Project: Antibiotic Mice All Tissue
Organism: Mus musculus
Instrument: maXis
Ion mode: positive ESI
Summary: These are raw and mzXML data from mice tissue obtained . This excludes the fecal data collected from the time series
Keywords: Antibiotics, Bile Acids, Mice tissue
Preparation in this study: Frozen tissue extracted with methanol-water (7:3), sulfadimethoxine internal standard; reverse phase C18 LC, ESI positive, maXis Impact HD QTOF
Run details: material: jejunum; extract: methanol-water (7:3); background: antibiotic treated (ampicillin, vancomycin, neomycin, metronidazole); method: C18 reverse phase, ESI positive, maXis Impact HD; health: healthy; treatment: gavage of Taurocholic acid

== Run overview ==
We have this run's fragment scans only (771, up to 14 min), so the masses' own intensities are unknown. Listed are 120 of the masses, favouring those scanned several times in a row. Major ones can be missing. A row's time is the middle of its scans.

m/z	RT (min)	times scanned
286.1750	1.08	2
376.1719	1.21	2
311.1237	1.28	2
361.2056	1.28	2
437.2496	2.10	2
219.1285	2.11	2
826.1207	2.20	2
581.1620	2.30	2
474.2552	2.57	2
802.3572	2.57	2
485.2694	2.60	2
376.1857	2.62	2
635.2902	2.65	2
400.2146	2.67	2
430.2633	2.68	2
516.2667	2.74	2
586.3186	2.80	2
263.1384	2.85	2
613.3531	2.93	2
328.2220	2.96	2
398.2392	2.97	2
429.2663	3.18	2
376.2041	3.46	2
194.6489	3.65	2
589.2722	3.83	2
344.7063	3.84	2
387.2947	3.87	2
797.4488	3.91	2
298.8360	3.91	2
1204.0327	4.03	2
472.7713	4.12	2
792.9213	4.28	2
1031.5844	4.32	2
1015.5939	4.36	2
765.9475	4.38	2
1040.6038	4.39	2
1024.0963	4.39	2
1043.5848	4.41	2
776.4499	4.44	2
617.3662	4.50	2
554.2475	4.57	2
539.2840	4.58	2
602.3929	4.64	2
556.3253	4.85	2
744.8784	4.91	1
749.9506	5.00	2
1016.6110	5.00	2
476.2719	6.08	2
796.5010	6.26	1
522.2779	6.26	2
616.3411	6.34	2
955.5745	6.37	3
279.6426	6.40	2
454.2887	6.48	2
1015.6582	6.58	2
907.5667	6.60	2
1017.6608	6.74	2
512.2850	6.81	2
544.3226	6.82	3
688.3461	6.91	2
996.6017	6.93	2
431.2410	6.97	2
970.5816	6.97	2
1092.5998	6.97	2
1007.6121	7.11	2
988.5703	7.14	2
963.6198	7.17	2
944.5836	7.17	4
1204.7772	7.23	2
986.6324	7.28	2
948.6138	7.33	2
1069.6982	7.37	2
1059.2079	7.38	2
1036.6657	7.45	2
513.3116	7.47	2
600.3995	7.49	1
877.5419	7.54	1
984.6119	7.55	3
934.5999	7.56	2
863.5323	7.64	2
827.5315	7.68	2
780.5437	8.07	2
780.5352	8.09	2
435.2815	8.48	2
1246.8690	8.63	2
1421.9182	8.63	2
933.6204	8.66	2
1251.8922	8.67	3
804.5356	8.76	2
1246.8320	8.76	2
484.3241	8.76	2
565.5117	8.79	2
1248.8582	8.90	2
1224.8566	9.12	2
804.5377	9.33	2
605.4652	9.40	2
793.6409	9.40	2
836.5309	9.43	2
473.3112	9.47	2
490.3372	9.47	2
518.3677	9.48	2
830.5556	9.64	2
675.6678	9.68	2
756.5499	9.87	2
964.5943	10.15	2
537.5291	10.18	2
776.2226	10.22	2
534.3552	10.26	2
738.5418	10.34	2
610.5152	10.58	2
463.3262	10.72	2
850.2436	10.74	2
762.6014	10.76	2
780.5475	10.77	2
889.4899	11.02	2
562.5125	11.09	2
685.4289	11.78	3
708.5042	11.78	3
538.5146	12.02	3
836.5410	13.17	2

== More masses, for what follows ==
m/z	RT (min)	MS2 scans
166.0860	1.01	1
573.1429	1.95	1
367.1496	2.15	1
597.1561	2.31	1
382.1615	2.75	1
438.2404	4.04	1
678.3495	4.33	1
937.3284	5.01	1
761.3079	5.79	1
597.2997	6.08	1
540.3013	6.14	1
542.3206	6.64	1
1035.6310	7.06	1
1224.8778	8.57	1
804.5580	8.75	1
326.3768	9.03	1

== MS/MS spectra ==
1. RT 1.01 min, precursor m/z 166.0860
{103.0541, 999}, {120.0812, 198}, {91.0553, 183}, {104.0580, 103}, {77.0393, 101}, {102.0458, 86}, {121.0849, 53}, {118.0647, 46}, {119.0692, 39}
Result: [M+H]+ of C9H11NO2. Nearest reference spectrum Phenylalanine, NC(Cc1ccccc1)C(=O)O; the fit is partial, so an isomer is as likely.
Fragment ions: 77.0393 C6H5+ | 91.0553 C7H7+ | 103.0541 C8H7+ | 118.0647 C8H8N+ | 120.0812 C8H10N+

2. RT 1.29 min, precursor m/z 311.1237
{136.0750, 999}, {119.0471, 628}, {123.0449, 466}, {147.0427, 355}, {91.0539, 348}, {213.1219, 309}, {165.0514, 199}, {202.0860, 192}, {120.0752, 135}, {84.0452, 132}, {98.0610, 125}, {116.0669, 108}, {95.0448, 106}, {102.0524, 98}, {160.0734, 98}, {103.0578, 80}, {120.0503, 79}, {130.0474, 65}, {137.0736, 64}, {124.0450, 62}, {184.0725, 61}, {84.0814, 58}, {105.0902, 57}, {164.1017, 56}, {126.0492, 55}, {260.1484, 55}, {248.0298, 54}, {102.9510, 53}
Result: Likely Glutamyltyrosine, NC(CCC(=O)NC(Cc1ccc(O)cc1)C(=O)O)C(=O)O (C14H18N2O6, [M+H]+). (p = 0.86).
Fragment ions: 84.0452 C4H6NO+ | 84.0814 C5H10N+ | 91.0539 C7H7+ benzyl/tropylium | 98.0610 C5H8NO+ | 105.0902 C5H13O2+ | 123.0449 C7H7O2+ | 136.0750 C8H10NO+ tyrosine immonium | 147.0427 C9H7O2+ | 165.0514 C4H9N2O5+ | 202.0860 C12H12NO2+ | 213.1219 C10H17N2O3+
Possible structures for C14H18N2O6 [M+H]+ (probability): Glutamyltyrosine, NC(CCC(=O)NC(Cc1ccc(O)cc1)C(=O)O)C(=O)O: 0.86 | not listed: 0.14

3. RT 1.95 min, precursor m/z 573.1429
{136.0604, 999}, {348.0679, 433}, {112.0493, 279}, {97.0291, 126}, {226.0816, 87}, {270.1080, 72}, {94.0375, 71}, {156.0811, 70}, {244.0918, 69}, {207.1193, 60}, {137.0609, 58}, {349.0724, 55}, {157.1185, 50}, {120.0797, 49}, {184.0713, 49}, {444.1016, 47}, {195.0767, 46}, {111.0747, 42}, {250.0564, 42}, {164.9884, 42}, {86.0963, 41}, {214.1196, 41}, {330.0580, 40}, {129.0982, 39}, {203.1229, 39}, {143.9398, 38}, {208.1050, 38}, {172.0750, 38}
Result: [M+H]+ of C19H25N8O11P; probably CpA, Nc1ccn(C2OC(CO)C(OP(=O)(O)OCC3OC(n4cnc5c(N)ncnc54)C(O)C3O)C2O)c(=O)n1 or a near isomer. (p = 0.83).
Fragment ions: 86.0963 C5H12N+ | 97.0291 C5H5O2+ | 112.0493 C4H6N3O+ | 120.0797 C8H10N+ | 156.0811 C11H10N+ | 444.1016 C14H19N7O8P+
Possible structures for C19H25N8O11P [M+H]+ (probability): CpA, Nc1ccn(C2OC(CO)C(OP(=O)(O)OCC3OC(n4cnc5c(N)ncnc54)C(O)C3O)C2O)c(=O)n1: 0.09 | Nc1ccn(C2OC(COP(=O)(O)OC3C(CO)OC(n4cnc5c(N)ncnc54)C3O)C(O)C2O)c(=O)n1: 0.09 | Nc1ccn(C2OC(CO)C(O)C2OP(=O)(O)OCC2OC(n3cnc4c(N)ncnc43)C(O)C2O)c(=O)n1: 0.07 | Nc1ccn(C2OC(COP(=O)(O)OC3C(O)C(CO)OC3n3cnc4c(N)ncnc43)C(O)C2O)c(=O)n1: 0.03 | not listed: 0.72

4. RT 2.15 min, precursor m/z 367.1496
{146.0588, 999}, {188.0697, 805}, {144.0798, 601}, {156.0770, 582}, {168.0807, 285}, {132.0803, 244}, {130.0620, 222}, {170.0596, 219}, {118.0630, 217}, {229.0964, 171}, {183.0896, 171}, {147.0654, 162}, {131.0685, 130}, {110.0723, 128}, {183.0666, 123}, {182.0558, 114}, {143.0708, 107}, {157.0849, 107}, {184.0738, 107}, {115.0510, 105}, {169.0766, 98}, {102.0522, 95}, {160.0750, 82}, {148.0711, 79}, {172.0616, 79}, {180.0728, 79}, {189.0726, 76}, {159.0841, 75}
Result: [M+H]+ of C17H22N2O7; probably 1-beta-D-Glucopyranosyl-L-tryptophan, NC(Cc1cn(C2OC(CO)C(O)C(O)C2O)c2ccccc12)C(=O)O or a near isomer. (p = 0.83). Class: Nucleoside and nucleotide analogues.
Fragment ions: 115.0510 C4H7N2O2+ | 132.0803 C9H10N+ | 143.0708 C7H11O3+ | 144.0798 C10H10N+ | 146.0588 C9H8NO+ | 147.0654 C6H11O4+ | 157.0849 C8H13O3+ | 160.0750 C10H10NO+ | 168.0807 C12H10N+ | 169.0766 C11H9N2+ | 170.0596 C11H8NO+ | 182.0558 C9H10O4+• | 183.0666 C12H9NO+• | 183.0896 C9H13NO3+• | 188.0697 C11H10NO2+ | 229.0964 C13H13N2O2+
Possible structures for C17H22N2O7 [M+H]+ (probability): 1-beta-D-Glucopyranosyl-L-tryptophan, NC(Cc1cn(C2OC(CO)C(O)C(O)C2O)c2ccccc12)C(=O)O: 0.33 | Tryptophan 2-C-mannoside, NC(Cc1c(C2OC(CO)C(O)C(O)C2O)[nH]c2ccccc12)C(=O)O: 0.25 | NC(Cc1c[nH]c2ccccc12)C(=O)OC1C(O)OC(CO)C(O)C1O: 0.05 | O=C(O)C(Cc1c[nH]c2ccccc12)NC1OC(CO)C(O)C(O)C1O: 0.03 | not listed: 0.34

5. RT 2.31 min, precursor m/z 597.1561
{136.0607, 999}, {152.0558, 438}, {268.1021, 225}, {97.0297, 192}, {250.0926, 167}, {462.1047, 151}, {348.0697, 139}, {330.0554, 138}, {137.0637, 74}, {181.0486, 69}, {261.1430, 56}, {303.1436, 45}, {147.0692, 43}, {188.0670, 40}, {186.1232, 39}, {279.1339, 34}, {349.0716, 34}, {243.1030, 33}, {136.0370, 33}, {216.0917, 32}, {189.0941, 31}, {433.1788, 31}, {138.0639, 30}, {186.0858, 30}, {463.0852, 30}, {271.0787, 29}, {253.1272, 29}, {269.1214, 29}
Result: Tentatively Nc1ncnc2c1ncn2C1OC(COP(=O)(O)OC2C(CO)OC(n3cnc4c(N)ncnc43)C2O)C(O)C1O or a related isomer (C20H25N10O10P, [M+H]+). (p = 0.52). Class: Purine nucleotides.
Possible structures for C20H25N10O10P [M+H]+ (probability): Nc1ncnc2c1ncn2C1OC(COP(=O)(O)OC2C(CO)OC(n3cnc4c(N)ncnc43)C2O)C(O)C1O: 0.32 | Nc1ncnc2c1ncn2C1OC(COP(=O)(O)OC2C(O)C(CO)OC2n2cnc3c(N)ncnc32)C(O)C1O: 0.10 | Nc1ncnc2c1ncn2C1OC(COP(=O)(O)OCC2OC(n3cnc4c(N)ncnc43)C(O)C2O)C(O)C1O: 0.04 | COC1OC(n2cnc3c(N)ncnc32)C(O)C1OP(=O)(O)OCC1OC(n2cnc3c(N)ncnc32)C(O)C1O: 0.04 | not listed: 0.50

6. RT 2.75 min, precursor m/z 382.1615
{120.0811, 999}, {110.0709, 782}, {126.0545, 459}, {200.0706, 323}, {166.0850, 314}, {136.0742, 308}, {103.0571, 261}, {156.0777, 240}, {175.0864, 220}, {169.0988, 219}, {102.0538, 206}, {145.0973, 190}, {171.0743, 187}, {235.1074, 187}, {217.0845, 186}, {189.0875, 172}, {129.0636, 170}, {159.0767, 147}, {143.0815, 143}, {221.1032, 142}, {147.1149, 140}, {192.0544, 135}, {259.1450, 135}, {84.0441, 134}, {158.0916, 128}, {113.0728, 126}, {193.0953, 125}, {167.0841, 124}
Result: Tentatively Thr-Asp-Phe, CC(O)C(N)C(=O)NC(CC(=O)O)C(=O)NC(Cc1ccccc1)C(=O)O or a related isomer (C17H23N3O7, [M+H]+). A better scan would help confirm this. (p = 0.53).
Fragment ions: 84.0441 C4H6NO+ | 102.0538 C4H8NO2+ | 110.0709 C5H8N3+ | 120.0811 C8H10N+ | 126.0545 C6H8NO2+ | 136.0742 C8H10NO+ | 143.0815 C6H11N2O2+ | 145.0973 C6H13N2O2+ | 158.0916 C6H12N3O2+ | 159.0767 C6H11N2O3+ | 166.0850 C9H12NO2+ | 167.0841 C13H11+ | 175.0864 C10H11N2O+ | 189.0875 C7H13N2O4+ | 193.0953 C10H13N2O2+ | 200.0706 C12H10NO2+ | 217.0845 C13H13O3+ | 221.1032 C9H17O6+ | 235.1074 C12H15N2O3+ | 259.1450 C15H19N2O2+

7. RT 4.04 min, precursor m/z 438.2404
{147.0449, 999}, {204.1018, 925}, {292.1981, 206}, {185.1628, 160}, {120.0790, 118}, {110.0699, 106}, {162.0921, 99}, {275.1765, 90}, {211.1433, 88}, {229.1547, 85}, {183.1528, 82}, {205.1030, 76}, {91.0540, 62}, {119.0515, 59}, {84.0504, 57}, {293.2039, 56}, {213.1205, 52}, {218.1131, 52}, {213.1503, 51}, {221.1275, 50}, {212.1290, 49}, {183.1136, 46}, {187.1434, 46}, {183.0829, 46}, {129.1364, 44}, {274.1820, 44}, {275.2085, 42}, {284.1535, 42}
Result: Likely Dicoumaroyl Spermidine, O=C(C=Cc1ccc(O)cc1)NCCCCNCCCNC(=O)C=Cc1ccc(O)cc1 (C25H31N3O4, [M+H]+). (p = 0.79).
Fragment ions: 91.0540 C7H7+ benzyl/tropylium | 110.0699 C5H8N3+ | 147.0449 C9H7O2+ coumaroyl acylium | 162.0921 C10H12NO+ | 183.1136 C9H15N2O2+ | 187.1434 C9H19N2O2+ | 204.1018 C12H14NO2+ from *CCCNC(=O)C=Cc1ccc(O)cc1 | 211.1433 C11H19N2O2+ | 212.1290 C11H18NO3+ | 218.1131 C8H16N3O4+ | 221.1275 C12H17N2O2+ from *NCCCNC(=O)C=Cc1ccc(O)cc1 | 229.1547 C11H21N2O3+ | 275.1765 C16H23N2O2+
Possible structures for C25H31N3O4 [M+H]+ (probability): Dicoumaroyl Spermidine, O=C(C=Cc1ccc(O)cc1)NCCCCNCCCNC(=O)C=Cc1ccc(O)cc1: 0.79 | not listed: 0.21

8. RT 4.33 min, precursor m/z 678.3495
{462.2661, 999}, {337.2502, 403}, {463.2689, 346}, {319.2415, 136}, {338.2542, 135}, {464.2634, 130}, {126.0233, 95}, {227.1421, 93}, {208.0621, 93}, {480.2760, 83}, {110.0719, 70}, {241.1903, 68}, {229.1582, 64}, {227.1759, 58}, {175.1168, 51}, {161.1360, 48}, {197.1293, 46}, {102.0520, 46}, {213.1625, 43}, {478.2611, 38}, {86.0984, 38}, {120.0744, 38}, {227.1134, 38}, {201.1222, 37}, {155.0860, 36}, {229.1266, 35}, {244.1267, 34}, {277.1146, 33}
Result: Tentatively CC(CCC(=O)NCCS(=O)(=O)O)C1CCC2C3C(O)CC4CC(OC5OC(CO)C(O)C(O)C5O)CCC4(C)C3CC(O)C12C or a related isomer (C32H55NO12S, [M+H]+). (p = 0.52). Class: Steroids and steroid derivatives.
Fragment ions: 161.1360 C9H21S+ | 208.0621 C7H14NO4S+ | 213.1625 C16H21+ | 227.1421 C16H19O+ | 229.1582 C16H21O+ | 319.2415 C24H31+ | 337.2502 C24H33O+ | 462.2661 C22H40NO9+
Possible structures for C32H55NO12S [M+H]+ (probability): CC(CCC(=O)NCCS(=O)(=O)O)C1CCC2C3C(O)CC4CC(OC5OC(CO)C(O)C(O)C5O)CCC4(C)C3CC(O)C12C: 0.43 | not listed: 0.57

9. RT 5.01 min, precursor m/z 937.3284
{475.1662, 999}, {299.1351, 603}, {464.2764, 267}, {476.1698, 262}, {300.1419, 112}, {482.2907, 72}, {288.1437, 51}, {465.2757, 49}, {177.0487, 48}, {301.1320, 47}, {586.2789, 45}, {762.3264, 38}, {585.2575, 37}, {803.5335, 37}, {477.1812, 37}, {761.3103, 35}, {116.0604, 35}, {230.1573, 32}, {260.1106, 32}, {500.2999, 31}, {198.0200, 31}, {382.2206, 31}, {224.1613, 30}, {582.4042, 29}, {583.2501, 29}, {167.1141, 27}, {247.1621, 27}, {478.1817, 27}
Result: Tentatively Bilirubin diglucuronide, C=CC1=C(C)C(=Cc2[nH]c(Cc3[nH]c(C=C4NC(=O)C(C)=C4C=C)c(C)c3CCC(=O)OC3OC(C(=O)O)C(O)C(O)C3O)c(CCC(=O)OC3OC(C(=O)O)C(O)C(O)C3O)c2C)NC1=O or a related isomer (C45H52N4O18, [M+H]+). (p = 0.52).
Fragment ions: 288.1437 C13H22NO6+ | 301.1320 C20H17N2O+ | 482.2907 C29H40NO5+
Possible structures for C45H52N4O18 [M+H]+ (probability): Bilirubin diglucuronide, C=CC1=C(C)C(=Cc2[nH]c(Cc3[nH]c(C=C4NC(=O)C(C)=C4C=C)c(C)c3CCC(=O)OC3OC(C(=O)O)C(O)C(O)C3O)c(CCC(=O)OC3OC(C(=O)O)C(O)C(O)C3O)c2C)NC1=O: 0.30 | C=CC1=C(C)C(OC(=O)C2OC(O)C(O)C(O)C2O)=NC1=Cc1[nH]c(Cc2[nH]c(C=C3N=C(OC(=O)C4OC(O)C(O)C(O)C4O)C(C=C)=C3C)c(C)c2CCC(=O)O)c(CCC(=O)O)c1C: 0.04 | not listed: 0.66

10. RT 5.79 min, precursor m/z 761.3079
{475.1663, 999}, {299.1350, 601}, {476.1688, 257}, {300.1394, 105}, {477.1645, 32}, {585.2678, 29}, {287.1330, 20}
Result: Tentatively Bilirubin glucuronide, C=CC1=C(C)C(=Cc2[nH]c(Cc3[nH]c(C=C4NC(=O)C(C)=C4C=C)c(C)c3CCC(=O)O)c(CCC(=O)OC3OC(C(=O)O)C(O)C(O)C3O)c2C)NC1=O or a related isomer (C39H44N4O12, [M+H]+). (p = 0.52).
Possible structures for C39H44N4O12 [M+H]+ (probability): Bilirubin glucuronide, C=CC1=C(C)C(=Cc2[nH]c(Cc3[nH]c(C=C4NC(=O)C(C)=C4C=C)c(C)c3CCC(=O)O)c(CCC(=O)OC3OC(C(=O)O)C(O)C(O)C3O)c2C)NC1=O: 0.23 | mono(glucosyluronic acid)bilirubin, C=CC1=C(C)C(=Cc2[nH]c(Cc3[nH]c(C=C4NC(=O)C(C)=C4C=C)c(C)c3CCC(=O)OC3OC(C(=O)O)C(O)C(O)C3O)c(CCC(=O)O)c2C)NC1=O: 0.21 | C=CC1=C(C)C(=Cc2[nH]c(Cc3[nH]c(C=C4NC(=O)C(C)=C4C=C)c(C)c3CCC(=O)O)c(CCC(=O)OC3C(O)C(O)OC(C(=O)O)C3O)c2C)NC1=O: 0.03 | C=CC1=C(C)C(=Cc2[nH]c(Cc3[nH]c(C=C4NC(=O)C(C)=C4C=C)c(C)c3CCC(=O)O)c(CCC(=O)OC3C(O)OC(C(=O)O)C(O)C3O)c2C)NC1=O: 0.03 | not listed: 0.50

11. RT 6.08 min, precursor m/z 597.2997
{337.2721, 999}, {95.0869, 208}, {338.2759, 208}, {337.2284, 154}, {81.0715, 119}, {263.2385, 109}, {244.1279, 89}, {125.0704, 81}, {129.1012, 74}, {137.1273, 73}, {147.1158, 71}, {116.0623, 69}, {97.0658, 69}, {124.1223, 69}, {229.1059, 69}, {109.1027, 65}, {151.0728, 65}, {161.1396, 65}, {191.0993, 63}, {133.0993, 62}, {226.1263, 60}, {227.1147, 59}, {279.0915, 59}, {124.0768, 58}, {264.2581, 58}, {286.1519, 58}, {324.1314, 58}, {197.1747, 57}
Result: A weak lead: LPI 18:2, C27H49O12P, [M+H]+. A better scan would help confirm this. (p = 0.60).
Fragment ions: 97.0658 C6H9O+ | 147.1158 C11H15+ | 229.1059 C11H17O5+ | 337.2721 C21H37O3+

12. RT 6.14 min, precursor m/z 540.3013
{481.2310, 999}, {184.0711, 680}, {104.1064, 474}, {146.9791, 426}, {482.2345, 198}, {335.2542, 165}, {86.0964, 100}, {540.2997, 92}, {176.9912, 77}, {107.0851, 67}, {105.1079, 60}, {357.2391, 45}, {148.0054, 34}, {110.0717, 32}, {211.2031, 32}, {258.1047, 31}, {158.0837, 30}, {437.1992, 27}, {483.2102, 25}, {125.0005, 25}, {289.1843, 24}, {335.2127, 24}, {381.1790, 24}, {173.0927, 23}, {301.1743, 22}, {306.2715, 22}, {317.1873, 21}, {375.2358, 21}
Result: Probably LPC 18:3, C26H48NO7P, as [M+Na]+. (p = 0.88).
Fragment ions: 86.0964 C5H12N+ | 104.1064 C5H14NO+ | 107.0851 C8H11+ | 176.9912 C3H7NaO5P+ | 335.2542 C19H36NaO3+ | 481.2310 C23H39NaO7P+ | 540.2997 C26H48NNaO7P+ precursor

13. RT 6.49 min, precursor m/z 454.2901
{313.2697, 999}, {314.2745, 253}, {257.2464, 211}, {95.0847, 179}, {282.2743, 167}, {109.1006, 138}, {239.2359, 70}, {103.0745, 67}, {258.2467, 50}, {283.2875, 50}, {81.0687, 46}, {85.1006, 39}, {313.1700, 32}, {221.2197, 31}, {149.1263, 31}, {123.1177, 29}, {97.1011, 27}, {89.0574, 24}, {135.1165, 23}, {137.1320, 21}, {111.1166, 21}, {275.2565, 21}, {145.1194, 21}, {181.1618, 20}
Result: [M+H]+ of LPE 16:0, C21H44NO7P (rule-based lipid annotation).
Fragment ions: 81.0687 C6H9+ | 95.0847 C7H11+ | 103.0745 C5H11O2+ | 109.1006 C8H13+ | 239.2359 C16H31O+ | 257.2464 C16H33O2+

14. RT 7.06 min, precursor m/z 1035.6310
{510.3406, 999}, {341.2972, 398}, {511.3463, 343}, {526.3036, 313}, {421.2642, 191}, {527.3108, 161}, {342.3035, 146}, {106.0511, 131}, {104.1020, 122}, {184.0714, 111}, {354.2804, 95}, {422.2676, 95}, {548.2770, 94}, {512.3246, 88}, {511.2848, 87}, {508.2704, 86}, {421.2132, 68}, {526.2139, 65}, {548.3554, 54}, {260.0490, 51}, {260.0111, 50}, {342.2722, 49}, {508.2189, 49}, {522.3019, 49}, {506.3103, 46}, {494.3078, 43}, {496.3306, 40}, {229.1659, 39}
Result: A weak lead: LPC 18:3, C26H48NO7P, [2M+H]+. Another ion of the same compound would help confirm this. (p = 0.59).
Fragment ions: 106.0511 C6H6N2+• | 260.0111 C12H7NO4P+

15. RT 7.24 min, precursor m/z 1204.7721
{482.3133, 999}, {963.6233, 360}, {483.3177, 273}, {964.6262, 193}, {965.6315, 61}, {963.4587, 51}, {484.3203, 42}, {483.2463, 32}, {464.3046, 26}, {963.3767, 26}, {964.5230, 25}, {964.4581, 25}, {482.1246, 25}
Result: A weak lead: PC 21:1;O, C29H56NO9P, [2M+NH4]+. Another ion of the same compound would help confirm this. (p = 0.63)

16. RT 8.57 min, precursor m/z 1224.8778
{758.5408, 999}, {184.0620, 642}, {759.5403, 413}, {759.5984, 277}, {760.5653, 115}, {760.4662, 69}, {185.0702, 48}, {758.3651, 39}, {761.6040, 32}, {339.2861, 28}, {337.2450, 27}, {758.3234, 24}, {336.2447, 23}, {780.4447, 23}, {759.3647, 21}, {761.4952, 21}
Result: A weak lead: PC O-24:2, C32H62NO7P, [2M+NH4]+. Another ion of the same compound would help confirm this. (p = 0.66).
Fragment ions: 185.0702 C11H9N2O+

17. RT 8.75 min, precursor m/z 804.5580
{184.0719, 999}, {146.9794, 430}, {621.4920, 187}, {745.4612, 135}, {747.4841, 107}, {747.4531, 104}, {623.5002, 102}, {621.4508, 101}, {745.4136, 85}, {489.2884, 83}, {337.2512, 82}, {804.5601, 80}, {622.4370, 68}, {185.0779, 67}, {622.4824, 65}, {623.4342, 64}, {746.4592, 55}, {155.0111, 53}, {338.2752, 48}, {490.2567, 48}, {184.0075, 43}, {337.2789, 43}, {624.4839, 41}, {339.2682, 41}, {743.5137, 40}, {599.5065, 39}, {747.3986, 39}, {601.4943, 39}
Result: Probably PC 38:7, C46H78NO8P, as [M+H]+. A better scan would help confirm this. (p = 0.78).
Fragment ions: 155.0111 C3H8O5P+ | 184.0719 C5H15NO4P+ | 339.2682 C24H35O+ | 490.2567 C23H41NO8P+ | 747.4841 C42H70NO8P+• | 804.5601 C46H79NO8P+ precursor

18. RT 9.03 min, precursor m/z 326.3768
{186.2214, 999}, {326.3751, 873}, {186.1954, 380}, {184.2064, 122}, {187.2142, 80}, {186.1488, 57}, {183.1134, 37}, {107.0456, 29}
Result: Tentatively Didecyl-dimethylammonium, CCCCCCCCCC[N+](C)(C)CCCCCCCCCC or a related isomer (C22H48N, [M]+). (p = 0.56). Class: Organonitrogen compounds.
Fragment ions: 184.2064 C12H26N+ | 186.2214 C12H28N+ | 326.3751 C22H48N+ precursor

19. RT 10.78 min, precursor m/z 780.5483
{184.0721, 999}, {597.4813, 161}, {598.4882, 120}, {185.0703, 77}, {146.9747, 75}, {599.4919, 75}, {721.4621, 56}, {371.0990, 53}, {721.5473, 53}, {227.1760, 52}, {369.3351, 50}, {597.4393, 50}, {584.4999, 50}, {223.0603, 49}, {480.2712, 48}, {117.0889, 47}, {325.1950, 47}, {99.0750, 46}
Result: PC 36:5, C44H78NO8P, [M+H]+; phosphatidylcholine by its class-specific fragments.
Fragment ions: 184.0721 C5H15NO4P+ | 223.0603 C11H11O5+ | 325.1950 C25H25+ | 369.3351 C23H45O3+ | 480.2712 C22H43NO8P+ | 584.4999 C38H66NO3+

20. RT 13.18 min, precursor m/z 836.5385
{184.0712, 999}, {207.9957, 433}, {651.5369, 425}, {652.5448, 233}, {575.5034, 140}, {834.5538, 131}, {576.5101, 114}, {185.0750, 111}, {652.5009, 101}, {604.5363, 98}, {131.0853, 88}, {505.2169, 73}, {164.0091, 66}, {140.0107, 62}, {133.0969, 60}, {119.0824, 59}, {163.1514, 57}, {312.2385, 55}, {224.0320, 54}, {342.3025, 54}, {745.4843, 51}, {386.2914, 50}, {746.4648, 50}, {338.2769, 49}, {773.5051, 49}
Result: PS 40:6, C46H78NO10P, [M+H]+; phosphatidylserine by its class-specific fragments.
Fragment ions: 131.0853 C10H11+ | 140.0107 C2H7NO4P+ | 164.0091 C4H7NO4P+ | 386.2914 C21H40NO5+ | 505.2169 C23H38O10P+ | 575.5034 C37H67O4+

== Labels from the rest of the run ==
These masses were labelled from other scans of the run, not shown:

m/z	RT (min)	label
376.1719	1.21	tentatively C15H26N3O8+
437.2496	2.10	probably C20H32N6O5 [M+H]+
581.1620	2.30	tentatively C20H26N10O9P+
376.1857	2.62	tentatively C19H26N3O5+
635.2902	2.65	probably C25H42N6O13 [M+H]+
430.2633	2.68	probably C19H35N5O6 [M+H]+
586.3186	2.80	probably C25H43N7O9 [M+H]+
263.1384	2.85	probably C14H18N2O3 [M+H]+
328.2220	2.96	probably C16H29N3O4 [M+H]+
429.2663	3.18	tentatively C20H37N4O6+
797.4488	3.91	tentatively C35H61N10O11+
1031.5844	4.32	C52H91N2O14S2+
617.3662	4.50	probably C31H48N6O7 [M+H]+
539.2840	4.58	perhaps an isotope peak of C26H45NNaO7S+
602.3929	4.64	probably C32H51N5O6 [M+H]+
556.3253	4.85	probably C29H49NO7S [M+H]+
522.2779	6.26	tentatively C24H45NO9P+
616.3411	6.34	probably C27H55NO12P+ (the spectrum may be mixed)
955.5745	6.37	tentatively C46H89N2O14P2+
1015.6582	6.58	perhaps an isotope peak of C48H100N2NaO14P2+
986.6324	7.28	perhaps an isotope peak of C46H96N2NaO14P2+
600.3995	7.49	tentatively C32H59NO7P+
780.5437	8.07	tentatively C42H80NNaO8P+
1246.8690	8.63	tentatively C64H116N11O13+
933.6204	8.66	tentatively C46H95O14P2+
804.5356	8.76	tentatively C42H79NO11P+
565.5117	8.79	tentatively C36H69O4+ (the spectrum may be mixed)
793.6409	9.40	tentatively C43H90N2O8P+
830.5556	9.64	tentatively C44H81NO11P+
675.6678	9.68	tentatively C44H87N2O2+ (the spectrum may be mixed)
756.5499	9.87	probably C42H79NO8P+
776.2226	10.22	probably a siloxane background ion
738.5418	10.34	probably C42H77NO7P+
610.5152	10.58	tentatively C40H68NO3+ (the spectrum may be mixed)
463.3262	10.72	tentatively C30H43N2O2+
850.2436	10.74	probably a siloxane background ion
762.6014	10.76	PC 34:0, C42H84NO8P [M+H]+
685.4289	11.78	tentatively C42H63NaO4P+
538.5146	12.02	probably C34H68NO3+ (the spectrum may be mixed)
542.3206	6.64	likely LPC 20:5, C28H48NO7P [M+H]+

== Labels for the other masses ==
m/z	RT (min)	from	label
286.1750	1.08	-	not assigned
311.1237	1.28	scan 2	likely Glutamyltyrosine, C14H18N2O6 [M+H]+
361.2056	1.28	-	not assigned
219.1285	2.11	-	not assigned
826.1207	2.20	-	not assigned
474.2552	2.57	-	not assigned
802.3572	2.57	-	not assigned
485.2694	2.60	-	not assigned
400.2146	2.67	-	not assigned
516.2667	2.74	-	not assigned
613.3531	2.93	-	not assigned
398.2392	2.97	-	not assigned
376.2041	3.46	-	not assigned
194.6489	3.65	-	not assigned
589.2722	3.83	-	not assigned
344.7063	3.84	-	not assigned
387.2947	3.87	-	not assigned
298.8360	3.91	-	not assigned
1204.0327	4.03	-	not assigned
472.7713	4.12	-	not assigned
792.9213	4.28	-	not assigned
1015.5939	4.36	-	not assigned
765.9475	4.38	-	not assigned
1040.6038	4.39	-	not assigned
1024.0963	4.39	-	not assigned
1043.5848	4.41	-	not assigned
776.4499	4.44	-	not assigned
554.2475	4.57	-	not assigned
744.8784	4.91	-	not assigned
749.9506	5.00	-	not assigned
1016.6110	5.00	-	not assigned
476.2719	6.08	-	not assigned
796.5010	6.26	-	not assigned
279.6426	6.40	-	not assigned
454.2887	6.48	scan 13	LPE 16:0, C21H44NO7P [M+H]+
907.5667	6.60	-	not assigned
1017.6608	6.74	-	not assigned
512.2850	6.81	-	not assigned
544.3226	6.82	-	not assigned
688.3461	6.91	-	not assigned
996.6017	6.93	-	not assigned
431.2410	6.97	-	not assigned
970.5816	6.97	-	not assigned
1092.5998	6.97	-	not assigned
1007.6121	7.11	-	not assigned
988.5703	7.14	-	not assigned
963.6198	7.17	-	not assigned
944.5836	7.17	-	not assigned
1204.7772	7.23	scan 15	tentatively PC 21:1;O, C29H56NO9P [2M+NH4]+
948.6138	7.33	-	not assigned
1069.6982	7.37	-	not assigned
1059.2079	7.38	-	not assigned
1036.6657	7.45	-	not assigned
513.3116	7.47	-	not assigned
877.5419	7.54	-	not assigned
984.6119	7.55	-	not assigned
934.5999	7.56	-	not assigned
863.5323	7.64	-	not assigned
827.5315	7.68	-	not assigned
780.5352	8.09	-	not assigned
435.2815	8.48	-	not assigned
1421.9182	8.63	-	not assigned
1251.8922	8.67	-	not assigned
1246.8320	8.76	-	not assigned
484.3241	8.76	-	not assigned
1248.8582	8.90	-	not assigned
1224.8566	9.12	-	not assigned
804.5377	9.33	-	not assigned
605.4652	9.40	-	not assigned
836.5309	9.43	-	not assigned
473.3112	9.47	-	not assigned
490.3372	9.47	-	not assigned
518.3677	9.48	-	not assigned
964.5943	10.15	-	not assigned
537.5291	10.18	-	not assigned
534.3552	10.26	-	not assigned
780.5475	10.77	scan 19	PC 36:5, C44H78NO8P [M+H]+
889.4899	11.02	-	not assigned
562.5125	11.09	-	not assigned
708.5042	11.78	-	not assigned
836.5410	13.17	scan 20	PS 40:6, C46H78NO10P [M+H]+
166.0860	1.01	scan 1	tentatively Phenylalanine or an isomer, C9H11NO2 [M+H]+
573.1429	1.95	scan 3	likely CpA or an isomer, C19H25N8O11P [M+H]+
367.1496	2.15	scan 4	likely 1-beta-D-Glucopyranosyl-L-tryptophan or an isomer, C17H22N2O7 [M+H]+
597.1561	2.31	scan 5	tentatively Nc1ncnc2c1ncn2C1OC(COP(=O)(O)OC2C(CO)OC(n3cnc4c(N)ncnc43)C2O)C(O)C1O or an isomer, C20H25N10O10P [M+H]+
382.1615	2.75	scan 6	tentatively Thr-Asp-Phe or an isomer, C17H23N3O7 [M+H]+
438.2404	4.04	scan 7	likely Dicoumaroyl Spermidine, C25H31N3O4 [M+H]+
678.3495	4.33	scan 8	tentatively CC(CCC(=O)NCCS(=O)(=O)O)C1CCC2C3C(O)CC4CC(OC5OC(CO)C(O)C(O)C5O)CCC4(C)C3CC(O)C12C or an isomer, C32H55NO12S [M+H]+
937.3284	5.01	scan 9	tentatively Bilirubin diglucuronide or an isomer, C45H52N4O18 [M+H]+
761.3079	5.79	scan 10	tentatively Bilirubin glucuronide or an isomer, C39H44N4O12 [M+H]+
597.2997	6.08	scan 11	tentatively LPI 18:2, C27H49O12P [M+H]+
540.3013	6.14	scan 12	likely LPC 18:3, C26H48NO7P [M+Na]+
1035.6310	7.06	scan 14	tentatively LPC 18:3, C26H48NO7P [2M+H]+
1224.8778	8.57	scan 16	tentatively PC O-24:2, C32H62NO7P [2M+NH4]+
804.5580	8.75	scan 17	likely PC 38:7, C46H78NO8P [M+H]+
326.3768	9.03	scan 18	tentatively Didecyl-dimethylammonium or an isomer, C22H48N [M]+, usually a lab contaminant

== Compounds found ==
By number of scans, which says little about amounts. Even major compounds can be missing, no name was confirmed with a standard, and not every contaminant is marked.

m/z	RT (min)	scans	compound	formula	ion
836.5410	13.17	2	PS 40:6	C46H78NO10P	[M+H]+
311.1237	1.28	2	likely Glutamyltyrosine	C14H18N2O6	[M+H]+
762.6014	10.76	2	PC 34:0	C42H84NO8P	[M+H]+
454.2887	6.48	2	LPE 16:0	C21H44NO7P	[M+H]+
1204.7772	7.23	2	tentatively PC 21:1;O	C29H56NO9P	[2M+NH4]+
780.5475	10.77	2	PC 36:5	C44H78NO8P	[M+H]+
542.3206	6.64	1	likely LPC 20:5	C28H48NO7P	[M+H]+
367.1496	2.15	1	likely 1-beta-D-Glucopyranosyl-L-tryptophan or an isomer	C17H22N2O7	[M+H]+
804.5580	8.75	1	likely PC 38:7	C46H78NO8P	[M+H]+
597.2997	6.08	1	tentatively LPI 18:2	C27H49O12P	[M+H]+
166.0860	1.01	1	tentatively Phenylalanine or an isomer	C9H11NO2	[M+H]+
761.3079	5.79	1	tentatively Bilirubin glucuronide or an isomer	C39H44N4O12	[M+H]+
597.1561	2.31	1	tentatively Nc1ncnc2c1ncn2C1OC(COP(=O)(O)OC2C(CO)OC(n3cnc4c(N)ncnc43)C2O)C(O)C1O or an isomer	C20H25N10O10P	[M+H]+
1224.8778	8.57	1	tentatively PC O-24:2	C32H62NO7P	[2M+NH4]+
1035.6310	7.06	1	tentatively LPC 18:3	C26H48NO7P	[2M+H]+
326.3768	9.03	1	tentatively Didecyl-dimethylammonium or an isomer, usually a lab contaminant	C22H48N	[M]+
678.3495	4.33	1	tentatively CC(CCC(=O)NCCS(=O)(=O)O)C1CCC2C3C(O)CC4CC(OC5OC(CO)C(O)C(O)C5O)CCC4(C)C3CC(O)C12C or an isomer	C32H55NO12S	[M+H]+
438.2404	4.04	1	likely Dicoumaroyl Spermidine	C25H31N3O4	[M+H]+
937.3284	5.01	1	tentatively Bilirubin diglucuronide or an isomer	C45H52N4O18	[M+H]+
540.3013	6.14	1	likely LPC 18:3	C26H48NO7P	[M+Na]+
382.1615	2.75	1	tentatively Thr-Asp-Phe or an isomer	C17H23N3O7	[M+H]+
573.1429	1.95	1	likely CpA or an isomer	C19H25N8O11P	[M+H]+